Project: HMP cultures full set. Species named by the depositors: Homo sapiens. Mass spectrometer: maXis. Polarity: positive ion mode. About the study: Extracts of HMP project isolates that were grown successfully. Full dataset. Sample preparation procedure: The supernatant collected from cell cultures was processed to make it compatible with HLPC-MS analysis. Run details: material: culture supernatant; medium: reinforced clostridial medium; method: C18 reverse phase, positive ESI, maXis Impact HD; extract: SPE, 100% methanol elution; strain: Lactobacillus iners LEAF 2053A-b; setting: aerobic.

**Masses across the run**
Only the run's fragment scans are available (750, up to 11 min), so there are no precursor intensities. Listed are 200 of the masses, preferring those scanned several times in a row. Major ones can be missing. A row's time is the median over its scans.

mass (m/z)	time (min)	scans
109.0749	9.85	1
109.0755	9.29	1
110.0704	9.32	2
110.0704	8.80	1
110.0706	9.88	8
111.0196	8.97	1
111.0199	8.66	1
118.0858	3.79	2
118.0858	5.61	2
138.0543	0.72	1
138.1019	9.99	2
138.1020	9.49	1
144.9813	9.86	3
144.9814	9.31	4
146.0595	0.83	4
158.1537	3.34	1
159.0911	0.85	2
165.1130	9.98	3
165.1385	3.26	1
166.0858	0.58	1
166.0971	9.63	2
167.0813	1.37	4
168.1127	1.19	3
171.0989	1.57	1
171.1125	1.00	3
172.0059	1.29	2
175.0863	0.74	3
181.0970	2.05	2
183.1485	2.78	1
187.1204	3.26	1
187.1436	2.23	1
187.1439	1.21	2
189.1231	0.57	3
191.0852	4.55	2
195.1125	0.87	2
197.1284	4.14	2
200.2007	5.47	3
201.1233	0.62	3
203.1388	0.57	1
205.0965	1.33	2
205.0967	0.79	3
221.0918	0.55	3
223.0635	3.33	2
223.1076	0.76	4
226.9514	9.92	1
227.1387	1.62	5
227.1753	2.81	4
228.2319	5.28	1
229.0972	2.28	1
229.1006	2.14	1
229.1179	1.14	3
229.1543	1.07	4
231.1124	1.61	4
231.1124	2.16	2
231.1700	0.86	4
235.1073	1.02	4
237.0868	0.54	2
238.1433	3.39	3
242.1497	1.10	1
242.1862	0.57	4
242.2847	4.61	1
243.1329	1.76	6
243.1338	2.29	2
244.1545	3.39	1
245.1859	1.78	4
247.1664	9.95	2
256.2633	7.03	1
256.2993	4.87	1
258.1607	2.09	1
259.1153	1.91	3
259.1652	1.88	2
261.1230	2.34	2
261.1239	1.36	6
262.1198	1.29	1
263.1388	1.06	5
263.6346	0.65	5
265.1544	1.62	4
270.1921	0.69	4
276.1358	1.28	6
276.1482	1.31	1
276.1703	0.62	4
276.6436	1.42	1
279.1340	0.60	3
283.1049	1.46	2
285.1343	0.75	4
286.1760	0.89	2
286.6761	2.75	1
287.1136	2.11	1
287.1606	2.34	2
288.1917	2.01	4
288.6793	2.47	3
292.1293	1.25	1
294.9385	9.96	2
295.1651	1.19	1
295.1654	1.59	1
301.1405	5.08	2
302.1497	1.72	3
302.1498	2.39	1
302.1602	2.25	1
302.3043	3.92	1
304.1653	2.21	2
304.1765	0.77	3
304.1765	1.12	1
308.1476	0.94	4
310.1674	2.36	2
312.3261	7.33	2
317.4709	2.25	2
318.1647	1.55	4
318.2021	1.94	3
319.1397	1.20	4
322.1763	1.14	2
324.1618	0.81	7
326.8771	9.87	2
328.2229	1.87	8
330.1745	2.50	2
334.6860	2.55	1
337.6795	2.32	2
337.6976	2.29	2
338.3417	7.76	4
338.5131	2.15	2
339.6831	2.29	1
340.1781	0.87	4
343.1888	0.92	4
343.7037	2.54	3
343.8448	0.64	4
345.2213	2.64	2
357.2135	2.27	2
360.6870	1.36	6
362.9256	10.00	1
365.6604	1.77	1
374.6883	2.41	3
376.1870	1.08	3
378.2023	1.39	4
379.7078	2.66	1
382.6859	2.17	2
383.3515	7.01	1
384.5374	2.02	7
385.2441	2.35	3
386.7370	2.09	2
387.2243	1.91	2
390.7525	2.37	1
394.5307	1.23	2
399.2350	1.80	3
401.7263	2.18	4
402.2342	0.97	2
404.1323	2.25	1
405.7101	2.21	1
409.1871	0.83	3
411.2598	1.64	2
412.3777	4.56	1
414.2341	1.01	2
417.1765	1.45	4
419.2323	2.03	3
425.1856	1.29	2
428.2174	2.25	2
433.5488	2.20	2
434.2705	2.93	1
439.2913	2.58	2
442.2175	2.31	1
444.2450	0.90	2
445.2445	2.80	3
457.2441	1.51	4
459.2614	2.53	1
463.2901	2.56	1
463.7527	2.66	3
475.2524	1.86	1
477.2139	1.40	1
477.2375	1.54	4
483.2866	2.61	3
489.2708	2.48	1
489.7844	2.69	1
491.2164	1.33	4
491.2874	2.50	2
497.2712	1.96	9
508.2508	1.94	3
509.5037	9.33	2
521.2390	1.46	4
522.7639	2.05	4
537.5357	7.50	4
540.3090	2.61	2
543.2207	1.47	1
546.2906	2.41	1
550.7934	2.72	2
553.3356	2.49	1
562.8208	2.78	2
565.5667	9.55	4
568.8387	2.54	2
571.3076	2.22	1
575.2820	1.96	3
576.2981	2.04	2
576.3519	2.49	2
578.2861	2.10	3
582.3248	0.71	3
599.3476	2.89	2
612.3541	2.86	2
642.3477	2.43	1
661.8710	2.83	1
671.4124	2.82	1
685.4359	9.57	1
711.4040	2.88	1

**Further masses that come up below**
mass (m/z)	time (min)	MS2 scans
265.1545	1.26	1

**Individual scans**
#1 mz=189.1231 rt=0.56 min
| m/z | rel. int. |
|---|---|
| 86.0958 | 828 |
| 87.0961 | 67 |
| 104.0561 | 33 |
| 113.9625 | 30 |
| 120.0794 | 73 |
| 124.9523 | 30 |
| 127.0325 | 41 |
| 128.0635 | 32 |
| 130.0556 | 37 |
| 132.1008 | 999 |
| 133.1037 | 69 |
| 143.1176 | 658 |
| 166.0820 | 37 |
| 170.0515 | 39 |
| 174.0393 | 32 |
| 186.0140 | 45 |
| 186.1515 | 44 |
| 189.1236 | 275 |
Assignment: Putatively Gly-Leu (C8H16N2O3, [M+H]+): C(C)(C)CC(NC(=O)CN)C(=O)O Stereochemistry is not determined. Compound class: Organic acids and derivatives > Carboxylic acids and derivatives.
Peak assignments:
- 189.1236 C8H17N2O3+ precursor
- 143.1176 C7H15N2O+
- 132.1008 C6H14NO2+
- 86.0958 C5H12N+

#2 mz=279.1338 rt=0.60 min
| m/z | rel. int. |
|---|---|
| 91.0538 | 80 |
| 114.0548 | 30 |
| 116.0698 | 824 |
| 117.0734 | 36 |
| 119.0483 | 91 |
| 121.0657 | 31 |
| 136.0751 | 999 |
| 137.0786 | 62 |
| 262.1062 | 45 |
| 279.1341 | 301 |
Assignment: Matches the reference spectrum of tyrosyl-proline. Formula C14H18N2O4, ion [M+H]+, structure NC(Cc1ccc(O)cc1)C(=O)N1CCCC1C(=O)O. Compound class: Organic acids and derivatives > Carboxylic acids and derivatives.
Peak assignments:
- 279.1341 C14H19N2O4+ precursor
- 262.1062 C14H16NO4+
- 136.0751 C8H10NO+ tyrosine immonium
- 119.0483 C8H7O+
- 116.0698 C5H10NO2+
- 114.0548 C5H8NO2+
- 91.0538 C7H7+ benzyl/tropylium

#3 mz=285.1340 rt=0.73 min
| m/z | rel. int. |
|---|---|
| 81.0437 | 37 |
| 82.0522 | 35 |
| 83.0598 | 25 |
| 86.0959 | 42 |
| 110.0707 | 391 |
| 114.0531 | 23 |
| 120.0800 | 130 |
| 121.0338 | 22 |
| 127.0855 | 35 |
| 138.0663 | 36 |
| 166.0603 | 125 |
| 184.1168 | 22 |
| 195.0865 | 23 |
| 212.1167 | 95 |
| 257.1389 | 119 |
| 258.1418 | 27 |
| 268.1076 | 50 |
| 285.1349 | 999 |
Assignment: Tentatively CYCLO(-HIS-PHE), O=C1NC(Cc2cnc[nH]2)C(=O)NC1Cc1ccccc1 or a related isomer (C15H16N4O2, [M+H]+).
Peak assignments:
- 285.1349 C15H17N4O2+ precursor
- 268.1076 C15H14N3O2+
- 257.1389 C14H17N4O+
- 212.1167 C13H14N3+
- 195.0865 C8H11N4O2+
- 166.0603 C7H8N3O2+
- 138.0663 C6H8N3O+
- 127.0855 C6H11N2O+
- 110.0707 C5H8N3+
- 86.0959 C5H12N+
- 83.0598 C4H7N2+
- 81.0437 C4H5N2+

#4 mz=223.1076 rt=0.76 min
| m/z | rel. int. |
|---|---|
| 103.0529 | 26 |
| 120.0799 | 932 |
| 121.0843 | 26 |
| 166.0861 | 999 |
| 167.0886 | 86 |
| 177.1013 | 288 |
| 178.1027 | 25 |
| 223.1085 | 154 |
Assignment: Neutral formula C11H14N2O3 ([M+H]+); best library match Glycyl-L-phenylalanine, SMILES NCC(=O)NC(Cc1ccccc1)C(=O)O.
Peak assignments:
- 223.1085 C11H15N2O3+ precursor
- 177.1013 C10H13N2O+
- 166.0861 C9H12NO2+
- 103.0529 C8H7+

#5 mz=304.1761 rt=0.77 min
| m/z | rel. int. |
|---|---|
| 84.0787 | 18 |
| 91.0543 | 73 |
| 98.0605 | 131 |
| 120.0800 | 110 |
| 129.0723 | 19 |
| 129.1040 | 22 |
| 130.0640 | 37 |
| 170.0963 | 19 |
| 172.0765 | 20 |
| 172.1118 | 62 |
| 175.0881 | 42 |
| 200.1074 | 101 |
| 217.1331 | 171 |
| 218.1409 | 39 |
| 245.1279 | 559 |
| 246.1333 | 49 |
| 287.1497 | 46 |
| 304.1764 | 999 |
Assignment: Likely N=C(N)NCCCC1NC(=O)C(Cc2ccccc2)NC1=O or a close isomer (C15H21N5O2, [M+H]+). Class: Carboxylic acids and derivatives.
Peak assignments:
- 304.1764 C15H22N5O2+ precursor
- 287.1497 C15H19N4O2+
- 245.1279 C14H17N2O2+
- 217.1331 C13H17N2O+
- 200.1074 C13H14NO+
- 172.1118 C12H14N+
- 130.0640 C9H8N+
- 98.0605 C5H8NO+
- 91.0543 C7H7+

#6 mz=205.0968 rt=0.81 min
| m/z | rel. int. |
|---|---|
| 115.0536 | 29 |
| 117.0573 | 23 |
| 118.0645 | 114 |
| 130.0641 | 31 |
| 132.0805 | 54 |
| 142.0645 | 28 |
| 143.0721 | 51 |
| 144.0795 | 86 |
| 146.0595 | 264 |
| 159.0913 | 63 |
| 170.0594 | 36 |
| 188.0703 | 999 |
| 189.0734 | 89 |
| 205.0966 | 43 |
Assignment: Neutral formula C11H12N2O2 ([M+H]+); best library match Tryptophan, SMILES c1ccc2c(CC(N)C(=O)O)c[nH]c2c1. Ambiguous: O=C(O)CNCc1c[nH]c2ccccc12 fits too.
Peak assignments:
- 205.0966 C11H13N2O2+ precursor
- 188.0703 C11H10NO2+
- 170.0594 C11H8NO+
- 159.0913 C10H11N2+
- 146.0595 C9H8NO+
- 144.0795 C10H10N+
- 142.0645 C10H8N+
- 132.0805 C9H10N+
- 130.0641 C9H8N+
- 118.0645 C8H8N+
- 115.0536 C9H7+

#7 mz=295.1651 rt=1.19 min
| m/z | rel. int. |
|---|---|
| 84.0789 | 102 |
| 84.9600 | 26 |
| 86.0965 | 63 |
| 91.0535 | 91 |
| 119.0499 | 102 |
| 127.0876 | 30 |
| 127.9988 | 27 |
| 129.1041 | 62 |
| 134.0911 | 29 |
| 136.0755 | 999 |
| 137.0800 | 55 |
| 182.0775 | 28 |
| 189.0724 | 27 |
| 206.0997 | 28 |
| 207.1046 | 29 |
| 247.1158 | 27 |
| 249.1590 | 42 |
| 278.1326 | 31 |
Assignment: Likely H-Tyr-Leu-OH, CC(C)CC(NC(=O)C(N)Cc1ccc(O)cc1)C(=O)O or a close isomer (C15H22N2O4, [M+H]+). Class: Carboxylic acids and derivatives.
Structure candidates for C15H22N2O4 [M+H]+, most likely first:
- H-Tyr-Leu-OH, CC(C)CC(NC(=O)C(N)Cc1ccc(O)cc1)C(=O)O: 0.38
- H-Tyr-Ile-OH, CCC(C)C(NC(=O)C(N)Cc1ccc(O)cc1)C(=O)O: 0.09
- other: 0.53
Peak assignments:
- 249.1590 C14H21N2O2+
- 136.0755 C8H10NO+
- 91.0535 C7H7+
- 86.0965 C5H12N+

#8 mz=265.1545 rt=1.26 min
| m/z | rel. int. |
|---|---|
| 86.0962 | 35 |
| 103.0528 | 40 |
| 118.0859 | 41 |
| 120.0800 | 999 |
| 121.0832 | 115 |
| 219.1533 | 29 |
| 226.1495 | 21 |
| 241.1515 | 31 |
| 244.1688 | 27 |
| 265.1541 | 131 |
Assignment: Tentatively Phenylalanylvaline, CC(C)C(NC(=O)C(N)Cc1ccccc1)C(=O)O or a related isomer (C14H20N2O3, [M+H]+). Class: Carboxylic acids and derivatives. This scan alone may not settle the call.
Peak assignments:
- 265.1541 C14H21N2O3+ precursor
- 118.0859 C5H12NO2+

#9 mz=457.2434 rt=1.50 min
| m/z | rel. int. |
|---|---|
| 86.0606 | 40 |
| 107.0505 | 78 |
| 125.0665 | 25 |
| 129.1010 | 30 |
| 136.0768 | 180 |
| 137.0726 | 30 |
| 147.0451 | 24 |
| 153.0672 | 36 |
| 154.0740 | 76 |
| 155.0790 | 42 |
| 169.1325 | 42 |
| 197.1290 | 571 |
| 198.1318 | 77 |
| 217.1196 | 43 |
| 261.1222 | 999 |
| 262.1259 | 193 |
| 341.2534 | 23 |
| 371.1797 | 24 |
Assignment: Tentatively Mabetailiamide, CC(C)C1NC(=O)C2CCCN2C(=O)C(Cc2ccc(O)cc2)NC(=O)C2CCCN2C1=O or a related isomer (C24H32N4O5, [M+H]+). Class: Carboxylic acids and derivatives.
Peak assignments:
- 261.1222 C14H17N2O3+
- 197.1290 C10H17N2O2+
- 169.1325 C9H17N2O+

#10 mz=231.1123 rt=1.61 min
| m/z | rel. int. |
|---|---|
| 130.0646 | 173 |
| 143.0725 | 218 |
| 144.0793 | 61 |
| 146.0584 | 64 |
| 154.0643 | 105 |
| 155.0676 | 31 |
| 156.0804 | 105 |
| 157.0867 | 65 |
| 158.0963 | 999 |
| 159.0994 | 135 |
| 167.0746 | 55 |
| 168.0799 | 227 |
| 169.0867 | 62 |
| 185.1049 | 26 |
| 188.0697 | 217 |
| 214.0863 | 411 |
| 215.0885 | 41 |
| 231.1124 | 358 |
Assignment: [M+H]+, C13H14N2O2, CC1NC(C(=O)O)Cc2c1[nH]c1ccccc21, Tetrahydroharman-3-carboxylic acid [level 2]. Belongs to Alkaloids and derivatives / Harmala alkaloids.
Peak assignments:
- 231.1124 C13H15N2O2+ precursor
- 214.0863 C13H12NO2+
- 188.0697 C11H10NO2+
- 168.0799 C12H10N+
- 158.0963 C11H12N+
- 156.0804 C11H10N+
- 154.0643 C11H8N+
- 146.0584 C9H8NO+
- 144.0793 C10H10N+
- 143.0725 C10H9N+•
- 130.0646 C9H8N+ indolylmethyl (quinolinium)

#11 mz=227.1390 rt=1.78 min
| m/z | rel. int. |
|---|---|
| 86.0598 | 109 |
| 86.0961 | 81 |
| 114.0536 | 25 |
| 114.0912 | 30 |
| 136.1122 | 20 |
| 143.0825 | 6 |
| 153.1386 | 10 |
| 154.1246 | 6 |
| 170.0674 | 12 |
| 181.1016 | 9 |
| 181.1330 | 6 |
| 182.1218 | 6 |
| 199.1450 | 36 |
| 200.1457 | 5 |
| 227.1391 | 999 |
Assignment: [M+H]+, C11H18N2O3, C(C)(C)CC1NC(=O)C2CC(O)CN2C1=O, cyclo(L-Leu-L-4-Hyp) [level 2] A positional isomer or stereoisomer could give the same spectrum. Compound class: Organic acids and derivatives > Carboxylic acids and derivatives.
Peak assignments:
- 227.1391 C11H19N2O3+ precursor
- 181.1330 C10H17N2O+
- 153.1386 C9H17N2+
- 136.1122 C9H14N+
- 114.0912 C6H12NO+
- 114.0536 C5H8NO2+
- 86.0961 C5H12N+
- 86.0598 C4H8NO+

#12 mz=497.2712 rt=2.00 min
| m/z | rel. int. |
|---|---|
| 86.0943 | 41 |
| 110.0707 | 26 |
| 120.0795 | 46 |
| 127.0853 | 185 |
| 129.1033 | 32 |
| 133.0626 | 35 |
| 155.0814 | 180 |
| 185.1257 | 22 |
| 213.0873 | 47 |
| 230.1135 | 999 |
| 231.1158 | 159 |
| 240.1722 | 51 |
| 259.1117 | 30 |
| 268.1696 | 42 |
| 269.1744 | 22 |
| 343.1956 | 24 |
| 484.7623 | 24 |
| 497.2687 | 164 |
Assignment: Tentatively CCC(C)C(NC(=O)C1CCCN1C(=O)CN)C(=O)N1CCCC1C(=O)NC(CC(N)=O)C(=O)O or a related isomer (C22H36N6O7, [M+H]+). Class: Polypeptides.
Peak assignments:
- 497.2687 C22H37N6O7+ precursor
- 268.1696 C18H22NO+
- 240.1722 C17H22N+
- 230.1135 C9H16N3O4+
- 155.0814 C7H11N2O2+
- 127.0853 C6H11N2O+

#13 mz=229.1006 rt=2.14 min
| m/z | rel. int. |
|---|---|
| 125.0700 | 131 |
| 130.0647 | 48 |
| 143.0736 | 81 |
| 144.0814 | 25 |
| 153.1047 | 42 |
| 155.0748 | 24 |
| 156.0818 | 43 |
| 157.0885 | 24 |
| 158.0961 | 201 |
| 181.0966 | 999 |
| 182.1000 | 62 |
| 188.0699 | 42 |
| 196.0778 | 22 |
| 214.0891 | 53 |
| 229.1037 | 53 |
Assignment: Tentatively cyclo(methionylpropyl), CSCCC1NC(=O)C2CCCN2C1=O or a related isomer (C10H16N2O2S, [M+H]+).
Peak assignments:
- 181.0966 C9H13N2O2+
- 130.0647 C9H8N+
- 125.0700 C6H9N2O+

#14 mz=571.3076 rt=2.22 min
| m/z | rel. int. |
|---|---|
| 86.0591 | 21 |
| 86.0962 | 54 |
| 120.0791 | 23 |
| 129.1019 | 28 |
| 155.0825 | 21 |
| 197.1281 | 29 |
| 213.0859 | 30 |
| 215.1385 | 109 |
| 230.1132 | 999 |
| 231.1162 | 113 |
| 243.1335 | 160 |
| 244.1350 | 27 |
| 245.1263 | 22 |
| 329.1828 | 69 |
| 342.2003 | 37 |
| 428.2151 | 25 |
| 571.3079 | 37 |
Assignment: Tentatively CCC(C)C(NC(=O)C(N)CCC(=O)O)C(=O)NC(C(=O)N1CCCC1C(=O)NC(CC(N)=O)C(=O)O)C(C)C or a related isomer (C25H42N6O9, [M+H]+).
Structure candidates for C25H42N6O9 [M+H]+, most likely first:
- CCC(C)C(NC(=O)C(N)CCC(=O)O)C(=O)NC(C(=O)N1CCCC1C(=O)NC(CC(N)=O)C(=O)O)C(C)C: 0.13
- other: 0.87
Peak assignments:
- 571.3079 C25H43N6O9+ precursor
- 230.1132 C9H16N3O4+
- 215.1385 C10H19N2O3+
- 86.0962 C5H12N+

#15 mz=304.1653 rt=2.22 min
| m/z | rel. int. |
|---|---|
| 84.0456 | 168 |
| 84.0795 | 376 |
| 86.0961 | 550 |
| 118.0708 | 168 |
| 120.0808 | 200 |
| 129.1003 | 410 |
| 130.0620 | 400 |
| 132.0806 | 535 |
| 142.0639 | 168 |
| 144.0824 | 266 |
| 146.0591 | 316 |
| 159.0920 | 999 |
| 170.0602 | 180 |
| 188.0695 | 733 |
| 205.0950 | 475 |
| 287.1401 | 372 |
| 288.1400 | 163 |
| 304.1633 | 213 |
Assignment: Likely Val-trp, CC(C)C(N)C(=O)NC(Cc1c[nH]c2ccccc12)C(=O)O or a close isomer (C16H21N3O3, [M+H]+). Class: Carboxylic acids and derivatives.
Structure candidates for C16H21N3O3 [M+H]+, most likely first:
- Val-trp, CC(C)C(N)C(=O)NC(Cc1c[nH]c2ccccc12)C(=O)O: 0.18
- 2-(2-aminopentanoylamino)-3-(1H-indol-3-yl)propanoic acid, CCCC(N)C(=O)NC(Cc1c[nH]c2ccccc12)C(=O)O: 0.16
- tryptophylvaline, CC(C)C(NC(=O)C(N)Cc1c[nH]c2ccccc12)C(=O)O: 0.10
- other: 0.56
Peak assignments:
- 304.1633 C16H22N3O3+ precursor
- 205.0950 C11H13N2O2+
- 188.0695 C11H10NO2+
- 170.0602 C11H8NO+
- 159.0920 C10H11N2+
- 146.0591 C9H8NO+
- 142.0639 C10H8N+
- 132.0806 C9H10N+
- 86.0961 C5H12N+
- 84.0795 C5H10N+

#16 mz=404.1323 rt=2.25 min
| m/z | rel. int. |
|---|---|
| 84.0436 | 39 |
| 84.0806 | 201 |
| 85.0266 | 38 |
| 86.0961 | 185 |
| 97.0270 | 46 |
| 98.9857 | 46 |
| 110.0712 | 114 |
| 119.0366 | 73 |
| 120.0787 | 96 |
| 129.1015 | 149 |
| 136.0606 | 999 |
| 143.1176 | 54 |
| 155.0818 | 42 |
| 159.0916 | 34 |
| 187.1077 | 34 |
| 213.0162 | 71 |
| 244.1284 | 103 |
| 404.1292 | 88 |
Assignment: Tentatively B-Factor, CCCCOP(=O)(O)OC1C(CO)OC(n2cnc3c(N)ncnc32)C1O or a related isomer (C14H22N5O7P, [M+H]+).
Structure candidates for C14H22N5O7P [M+H]+, most likely first:
- B-Factor, CCCCOP(=O)(O)OC1C(CO)OC(n2cnc3c(N)ncnc32)C1O: 0.22
- CCCCOC1C(OP(=O)(O)O)C(CO)OC1n1cnc2c(N)ncnc21 (in silico): 0.08
- other: 0.70
Peak assignments:
- 404.1292 C14H23N5O7P+ precursor
- 143.1176 C7H15N2O+
- 129.1015 C6H13N2O+
- 110.0712 C5H8N3+
- 97.0270 C5H5O2+
- 86.0961 C5H12N+
- 84.0806 C5H10N+

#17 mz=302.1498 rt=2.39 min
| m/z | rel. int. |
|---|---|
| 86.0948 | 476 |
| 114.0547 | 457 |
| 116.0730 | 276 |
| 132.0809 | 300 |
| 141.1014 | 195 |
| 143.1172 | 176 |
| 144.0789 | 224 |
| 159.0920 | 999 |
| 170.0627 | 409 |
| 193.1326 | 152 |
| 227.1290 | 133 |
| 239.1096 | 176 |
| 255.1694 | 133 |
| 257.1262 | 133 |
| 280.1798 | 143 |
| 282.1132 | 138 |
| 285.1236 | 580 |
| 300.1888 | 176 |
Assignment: Tentatively trp-pro, NC(Cc1c[nH]c2ccccc12)C(=O)N1CCCC1C(=O)O or a related isomer (C16H19N3O3, [M+H]+). Class: Carboxylic acids and derivatives.
Peak assignments:
- 285.1236 C16H17N2O3+
- 257.1262 C15H17N2O2+
- 227.1290 C15H17NO+•
- 193.1326 C11H17N2O+
- 159.0920 C10H11N2+
- 144.0789 C10H10N+
- 143.1172 C7H15N2O+
- 141.1014 C7H13N2O+
- 132.0809 C9H10N+
- 114.0547 C5H8NO2+

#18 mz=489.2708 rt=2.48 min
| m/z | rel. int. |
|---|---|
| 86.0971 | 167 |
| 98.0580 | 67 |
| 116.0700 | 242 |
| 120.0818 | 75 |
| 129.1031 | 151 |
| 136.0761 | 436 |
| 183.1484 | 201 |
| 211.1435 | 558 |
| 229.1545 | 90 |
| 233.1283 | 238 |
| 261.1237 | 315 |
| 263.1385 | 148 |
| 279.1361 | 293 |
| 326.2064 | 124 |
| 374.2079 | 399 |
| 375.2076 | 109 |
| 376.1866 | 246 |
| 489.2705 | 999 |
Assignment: Tentatively CC(C)CC(N)C(=O)N1CCCC1C(=O)NC(Cc1ccc(O)cc1)C(=O)N1CCCC1C(=O)O or a related isomer (C25H36N4O6, [M+H]+). Class: Polypeptides.
Structure candidates for C25H36N4O6 [M+H]+, most likely first:
- CC(C)CC(N)C(=O)N1CCCC1C(=O)NC(Cc1ccc(O)cc1)C(=O)N1CCCC1C(=O)O: 0.34
- CCC(C)C(N)C(=O)N1CCCC1C(=O)NC(Cc1ccc(O)cc1)C(=O)N1CCCC1C(=O)O (in silico): 0.06
- other: 0.60
Peak assignments:
- 489.2705 C25H37N4O6+ precursor
- 375.2076 C24H27N2O2+
- 374.2079 C20H28N3O4+
- 326.2064 C16H28N3O4+
- 279.1361 C19H19O2+
- 263.1385 C14H19N2O3+
- 261.1237 C14H17N2O3+
- 233.1283 C13H17N2O2+
- 229.1545 C11H21N2O3+
- 211.1435 C11H19N2O2+
- 183.1484 C10H19N2O+
- 136.0761 C8H10NO+
- 116.0700 C5H10NO2+
- 86.0971 C5H12N+

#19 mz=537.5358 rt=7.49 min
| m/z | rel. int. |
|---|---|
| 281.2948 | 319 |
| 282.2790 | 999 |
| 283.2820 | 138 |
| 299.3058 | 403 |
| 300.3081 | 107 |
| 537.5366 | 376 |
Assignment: Tentatively N-[2-(hexadecanoylamino)ethyl]hexadecanamide, CCCCCCCCCCCCCCCC(=O)NCCNC(=O)CCCCCCCCCCCCCCC or a related isomer (C34H68N2O2, [M+H]+). Class: Fatty Acyls.
Peak assignments:
- 537.5366 C34H69N2O2+ precursor
- 299.3058 C18H39N2O+
- 282.2790 C18H36NO+
- 281.2948 C18H37N2+

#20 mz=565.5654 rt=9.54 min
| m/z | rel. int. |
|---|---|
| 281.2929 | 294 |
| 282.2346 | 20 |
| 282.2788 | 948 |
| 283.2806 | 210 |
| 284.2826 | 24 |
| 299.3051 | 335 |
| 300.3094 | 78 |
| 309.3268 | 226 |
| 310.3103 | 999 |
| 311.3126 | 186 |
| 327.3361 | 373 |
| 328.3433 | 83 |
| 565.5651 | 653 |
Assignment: Likely N-[2-(hexadecanoylamino)ethyl]octadecanamide, CCCCCCCCCCCCCCCCCC(=O)NCCNC(=O)CCCCCCCCCCCCCCC or a close isomer (C36H72N2O2, [M+H]+). Class: Fatty Acyls.
Peak assignments:
- 565.5651 C36H73N2O2+ precursor
- 327.3361 C20H43N2O+
- 310.3103 C20H40NO+
- 309.3268 C20H41N2+
- 299.3051 C18H39N2O+
- 282.2788 C18H36NO+
- 281.2929 C18H37N2+

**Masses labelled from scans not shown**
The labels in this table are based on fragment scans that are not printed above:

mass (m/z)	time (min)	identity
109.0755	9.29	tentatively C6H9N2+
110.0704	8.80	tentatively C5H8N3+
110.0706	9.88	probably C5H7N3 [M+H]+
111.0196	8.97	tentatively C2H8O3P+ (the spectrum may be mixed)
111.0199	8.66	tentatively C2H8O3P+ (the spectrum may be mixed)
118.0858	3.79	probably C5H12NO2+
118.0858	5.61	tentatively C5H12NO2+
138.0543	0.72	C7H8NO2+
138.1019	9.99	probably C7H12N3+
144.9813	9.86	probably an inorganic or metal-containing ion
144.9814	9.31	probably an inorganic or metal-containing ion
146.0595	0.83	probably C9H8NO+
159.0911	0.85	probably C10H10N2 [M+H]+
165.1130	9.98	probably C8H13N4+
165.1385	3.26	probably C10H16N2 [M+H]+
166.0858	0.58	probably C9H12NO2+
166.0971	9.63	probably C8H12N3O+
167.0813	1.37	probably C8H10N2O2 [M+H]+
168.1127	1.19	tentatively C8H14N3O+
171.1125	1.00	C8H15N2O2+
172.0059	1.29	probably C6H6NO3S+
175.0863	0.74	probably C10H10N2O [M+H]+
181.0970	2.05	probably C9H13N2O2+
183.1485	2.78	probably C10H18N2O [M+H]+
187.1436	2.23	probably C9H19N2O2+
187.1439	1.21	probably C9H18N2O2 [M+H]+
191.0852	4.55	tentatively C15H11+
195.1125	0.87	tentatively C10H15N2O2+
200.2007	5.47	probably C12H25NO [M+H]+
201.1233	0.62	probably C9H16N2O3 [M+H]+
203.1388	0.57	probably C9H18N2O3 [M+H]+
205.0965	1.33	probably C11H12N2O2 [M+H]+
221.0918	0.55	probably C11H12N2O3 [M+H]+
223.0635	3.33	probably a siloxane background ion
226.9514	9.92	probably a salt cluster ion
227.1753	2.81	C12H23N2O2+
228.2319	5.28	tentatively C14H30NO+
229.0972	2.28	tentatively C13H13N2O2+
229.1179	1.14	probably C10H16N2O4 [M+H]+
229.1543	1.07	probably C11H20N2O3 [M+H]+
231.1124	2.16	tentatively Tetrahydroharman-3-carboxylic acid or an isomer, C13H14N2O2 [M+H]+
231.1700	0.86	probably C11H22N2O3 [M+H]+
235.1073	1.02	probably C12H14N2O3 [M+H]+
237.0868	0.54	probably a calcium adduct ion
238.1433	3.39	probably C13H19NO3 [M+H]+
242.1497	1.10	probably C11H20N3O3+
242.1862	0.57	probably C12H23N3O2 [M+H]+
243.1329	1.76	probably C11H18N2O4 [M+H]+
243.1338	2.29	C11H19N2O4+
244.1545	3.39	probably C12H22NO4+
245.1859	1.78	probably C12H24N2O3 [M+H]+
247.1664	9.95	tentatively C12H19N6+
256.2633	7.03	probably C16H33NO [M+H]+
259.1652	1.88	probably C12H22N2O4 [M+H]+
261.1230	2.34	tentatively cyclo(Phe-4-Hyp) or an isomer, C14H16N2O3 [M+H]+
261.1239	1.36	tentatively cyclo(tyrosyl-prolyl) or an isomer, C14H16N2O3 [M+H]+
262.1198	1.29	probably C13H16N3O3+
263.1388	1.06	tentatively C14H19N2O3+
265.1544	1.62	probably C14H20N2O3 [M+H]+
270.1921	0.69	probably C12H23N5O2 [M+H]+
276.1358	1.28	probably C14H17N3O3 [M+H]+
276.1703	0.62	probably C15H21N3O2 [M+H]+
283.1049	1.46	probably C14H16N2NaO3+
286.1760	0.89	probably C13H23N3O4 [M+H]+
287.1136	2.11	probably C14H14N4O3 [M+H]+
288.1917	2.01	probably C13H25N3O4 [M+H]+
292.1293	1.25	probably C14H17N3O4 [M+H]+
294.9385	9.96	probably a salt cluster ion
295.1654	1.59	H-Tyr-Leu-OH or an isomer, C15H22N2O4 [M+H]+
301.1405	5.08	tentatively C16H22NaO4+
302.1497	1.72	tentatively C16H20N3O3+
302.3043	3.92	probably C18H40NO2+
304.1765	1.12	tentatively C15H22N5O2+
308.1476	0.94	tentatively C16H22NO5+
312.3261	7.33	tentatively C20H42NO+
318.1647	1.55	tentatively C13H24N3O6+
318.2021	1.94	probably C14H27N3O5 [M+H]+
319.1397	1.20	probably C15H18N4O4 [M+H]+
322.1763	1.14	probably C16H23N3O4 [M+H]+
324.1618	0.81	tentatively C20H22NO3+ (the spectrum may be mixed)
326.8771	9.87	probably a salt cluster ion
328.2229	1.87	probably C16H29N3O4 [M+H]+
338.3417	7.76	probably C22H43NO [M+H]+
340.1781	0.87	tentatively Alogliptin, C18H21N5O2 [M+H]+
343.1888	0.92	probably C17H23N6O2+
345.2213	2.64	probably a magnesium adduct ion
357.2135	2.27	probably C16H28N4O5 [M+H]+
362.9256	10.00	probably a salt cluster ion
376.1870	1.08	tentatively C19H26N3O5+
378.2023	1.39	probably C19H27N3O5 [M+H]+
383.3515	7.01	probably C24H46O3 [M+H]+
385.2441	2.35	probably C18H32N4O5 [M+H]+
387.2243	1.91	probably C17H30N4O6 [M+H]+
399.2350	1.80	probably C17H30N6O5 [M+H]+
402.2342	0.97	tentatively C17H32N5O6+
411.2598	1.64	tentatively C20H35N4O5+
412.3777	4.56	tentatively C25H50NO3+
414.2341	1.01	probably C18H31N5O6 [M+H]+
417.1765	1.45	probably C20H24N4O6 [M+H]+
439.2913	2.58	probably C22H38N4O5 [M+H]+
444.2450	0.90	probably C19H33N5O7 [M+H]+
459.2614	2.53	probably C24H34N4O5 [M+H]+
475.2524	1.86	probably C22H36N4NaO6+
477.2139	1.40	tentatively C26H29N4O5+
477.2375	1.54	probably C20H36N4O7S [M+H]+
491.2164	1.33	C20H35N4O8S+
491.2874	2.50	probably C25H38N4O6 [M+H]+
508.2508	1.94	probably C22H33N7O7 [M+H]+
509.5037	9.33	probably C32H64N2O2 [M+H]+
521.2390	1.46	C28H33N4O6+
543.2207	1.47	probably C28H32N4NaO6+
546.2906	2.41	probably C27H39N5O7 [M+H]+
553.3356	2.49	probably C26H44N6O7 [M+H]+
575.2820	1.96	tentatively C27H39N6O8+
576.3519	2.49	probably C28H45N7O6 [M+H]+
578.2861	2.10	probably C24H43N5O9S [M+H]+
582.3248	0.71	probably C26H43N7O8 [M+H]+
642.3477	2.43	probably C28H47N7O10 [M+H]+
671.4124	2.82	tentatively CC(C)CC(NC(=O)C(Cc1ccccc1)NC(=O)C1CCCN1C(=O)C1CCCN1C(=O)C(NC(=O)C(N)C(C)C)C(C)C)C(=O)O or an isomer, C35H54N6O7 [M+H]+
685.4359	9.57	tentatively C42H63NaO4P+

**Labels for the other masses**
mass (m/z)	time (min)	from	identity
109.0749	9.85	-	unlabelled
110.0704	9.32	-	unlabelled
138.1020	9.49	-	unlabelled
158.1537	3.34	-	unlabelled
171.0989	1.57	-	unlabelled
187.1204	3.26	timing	probably [M+Na]+ of the molecule that gives 165.1385 (C10H16N2)
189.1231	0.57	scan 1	putatively Gly-Leu or an isomer, C8H16N2O3 [M+H]+
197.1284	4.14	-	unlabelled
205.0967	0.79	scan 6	putatively Tryptophan or an isomer, C11H12N2O2 [M+H]+
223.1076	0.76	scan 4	putatively Glycyl-L-phenylalanine, C11H14N2O3 [M+H]+
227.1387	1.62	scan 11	putatively cyclo(L-Leu-L-4-Hyp) or an isomer, C11H18N2O3 [M+H]+
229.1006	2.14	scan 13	tentatively cyclo(methionylpropyl) or an isomer, C10H16N2O2S [M+H]+
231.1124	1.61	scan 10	putatively Tetrahydroharman-3-carboxylic acid, C13H14N2O2 [M+H]+
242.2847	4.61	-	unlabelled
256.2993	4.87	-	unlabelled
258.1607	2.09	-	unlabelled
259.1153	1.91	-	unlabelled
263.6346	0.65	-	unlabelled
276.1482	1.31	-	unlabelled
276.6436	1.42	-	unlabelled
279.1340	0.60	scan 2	putatively tyrosyl-proline, C14H18N2O4 [M+H]+
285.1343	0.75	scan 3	tentatively CYCLO(-HIS-PHE) or an isomer, C15H16N4O2 [M+H]+
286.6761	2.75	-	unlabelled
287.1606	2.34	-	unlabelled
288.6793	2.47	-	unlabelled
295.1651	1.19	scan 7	likely H-Tyr-Leu-OH or an isomer, C15H22N2O4 [M+H]+
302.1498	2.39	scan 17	tentatively trp-pro or an isomer, C16H19N3O3 [M+H]+
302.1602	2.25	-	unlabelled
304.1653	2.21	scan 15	likely Val-trp or an isomer, C16H21N3O3 [M+H]+
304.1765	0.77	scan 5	likely N=C(N)NCCCC1NC(=O)C(Cc2ccccc2)NC1=O or an isomer, C15H21N5O2 [M+H]+
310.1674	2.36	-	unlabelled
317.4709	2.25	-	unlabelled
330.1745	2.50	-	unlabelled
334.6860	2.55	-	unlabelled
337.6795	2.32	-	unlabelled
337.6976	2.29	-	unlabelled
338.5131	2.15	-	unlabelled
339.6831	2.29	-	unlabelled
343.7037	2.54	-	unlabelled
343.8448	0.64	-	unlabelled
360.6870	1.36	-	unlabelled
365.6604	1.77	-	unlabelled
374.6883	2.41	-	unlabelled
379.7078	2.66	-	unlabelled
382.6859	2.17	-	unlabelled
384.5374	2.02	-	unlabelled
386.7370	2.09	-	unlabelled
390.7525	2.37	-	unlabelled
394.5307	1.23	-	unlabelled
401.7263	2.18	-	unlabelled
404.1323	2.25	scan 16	tentatively B-Factor or an isomer, C14H22N5O7P [M+H]+
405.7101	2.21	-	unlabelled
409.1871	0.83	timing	probably [2M+H]+ of the molecule that gives 205.0967 (putatively Tryptophan or an isomer)
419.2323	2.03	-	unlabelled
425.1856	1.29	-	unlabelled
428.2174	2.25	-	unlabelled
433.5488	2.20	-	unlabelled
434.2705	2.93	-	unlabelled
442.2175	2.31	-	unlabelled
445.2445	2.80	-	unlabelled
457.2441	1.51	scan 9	tentatively Mabetailiamide or an isomer, C24H32N4O5 [M+H]+
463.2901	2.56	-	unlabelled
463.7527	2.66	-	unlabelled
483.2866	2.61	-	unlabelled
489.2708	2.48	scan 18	tentatively CC(C)CC(N)C(=O)N1CCCC1C(=O)NC(Cc1ccc(O)cc1)C(=O)N1CCCC1C(=O)O or an isomer, C25H36N4O6 [M+H]+
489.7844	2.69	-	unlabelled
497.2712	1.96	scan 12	tentatively CCC(C)C(NC(=O)C1CCCN1C(=O)CN)C(=O)N1CCCC1C(=O)NC(CC(N)=O)C(=O)O or an isomer, C22H36N6O7 [M+H]+
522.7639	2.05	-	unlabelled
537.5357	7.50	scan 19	tentatively N-[2-(hexadecanoylamino)ethyl]hexadecanamide or an isomer, C34H68N2O2 [M+H]+, usually a lab contaminant
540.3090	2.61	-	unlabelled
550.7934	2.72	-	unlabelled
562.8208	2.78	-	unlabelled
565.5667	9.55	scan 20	likely N-[2-(hexadecanoylamino)ethyl]octadecanamide or an isomer, C36H72N2O2 [M+H]+, usually a lab contaminant
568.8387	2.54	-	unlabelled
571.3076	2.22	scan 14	tentatively CCC(C)C(NC(=O)C(N)CCC(=O)O)C(=O)NC(C(=O)N1CCCC1C(=O)NC(CC(N)=O)C(=O)O)C(C)C or an isomer, C25H42N6O9 [M+H]+
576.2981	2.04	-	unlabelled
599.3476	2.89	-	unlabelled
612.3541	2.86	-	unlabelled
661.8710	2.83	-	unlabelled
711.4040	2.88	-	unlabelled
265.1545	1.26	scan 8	tentatively Phenylalanylvaline or an isomer, C14H20N2O3 [M+H]+

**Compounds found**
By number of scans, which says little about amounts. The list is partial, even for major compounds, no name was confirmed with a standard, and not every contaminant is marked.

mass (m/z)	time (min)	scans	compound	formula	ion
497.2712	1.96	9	tentatively CCC(C)C(NC(=O)C1CCCN1C(=O)CN)C(=O)N1CCCC1C(=O)NC(CC(N)=O)C(=O)O or an isomer	C22H36N6O7	[M+H]+
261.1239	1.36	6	tentatively cyclo(tyrosyl-prolyl) or an isomer	C14H16N2O3	[M+H]+
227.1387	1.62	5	putatively cyclo(L-Leu-L-4-Hyp) or an isomer	C11H18N2O3	[M+H]+
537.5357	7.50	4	tentatively N-[2-(hexadecanoylamino)ethyl]hexadecanamide or an isomer, usually a lab contaminant	C34H68N2O2	[M+H]+
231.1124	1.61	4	putatively Tetrahydroharman-3-carboxylic acid	C13H14N2O2	[M+H]+
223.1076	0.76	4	putatively Glycyl-L-phenylalanine	C11H14N2O3	[M+H]+
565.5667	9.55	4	likely N-[2-(hexadecanoylamino)ethyl]octadecanamide or an isomer, usually a lab contaminant	C36H72N2O2	[M+H]+
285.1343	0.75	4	tentatively CYCLO(-HIS-PHE) or an isomer	C15H16N4O2	[M+H]+
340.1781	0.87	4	tentatively Alogliptin	C18H21N5O2	[M+H]+
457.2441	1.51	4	tentatively Mabetailiamide or an isomer	C24H32N4O5	[M+H]+
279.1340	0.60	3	putatively tyrosyl-proline	C14H18N2O4	[M+H]+
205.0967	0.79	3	putatively Tryptophan or an isomer	C11H12N2O2	[M+H]+
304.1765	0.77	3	likely N=C(N)NCCCC1NC(=O)C(Cc2ccccc2)NC1=O or an isomer	C15H21N5O2	[M+H]+
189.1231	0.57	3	putatively Gly-Leu or an isomer	C8H16N2O3	[M+H]+
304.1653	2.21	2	likely Val-trp or an isomer	C16H21N3O3	[M+H]+
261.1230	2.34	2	tentatively cyclo(Phe-4-Hyp) or an isomer	C14H16N2O3	[M+H]+
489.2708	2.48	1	tentatively CC(C)CC(N)C(=O)N1CCCC1C(=O)NC(Cc1ccc(O)cc1)C(=O)N1CCCC1C(=O)O or an isomer	C25H36N4O6	[M+H]+
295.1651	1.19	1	likely H-Tyr-Leu-OH or an isomer	C15H22N2O4	[M+H]+
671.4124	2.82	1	tentatively CC(C)CC(NC(=O)C(Cc1ccccc1)NC(=O)C1CCCN1C(=O)C1CCCN1C(=O)C(NC(=O)C(N)C(C)C)C(C)C)C(=O)O or an isomer	C35H54N6O7	[M+H]+
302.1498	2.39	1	tentatively trp-pro or an isomer	C16H19N3O3	[M+H]+
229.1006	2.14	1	tentatively cyclo(methionylpropyl) or an isomer	C10H16N2O2S	[M+H]+
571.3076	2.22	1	tentatively CCC(C)C(NC(=O)C(N)CCC(=O)O)C(=O)NC(C(=O)N1CCCC1C(=O)NC(CC(N)=O)C(=O)O)C(C)C or an isomer	C25H42N6O9	[M+H]+
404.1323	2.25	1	tentatively B-Factor or an isomer	C14H22N5O7P	[M+H]+
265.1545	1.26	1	tentatively Phenylalanylvaline or an isomer	C14H20N2O3	[M+H]+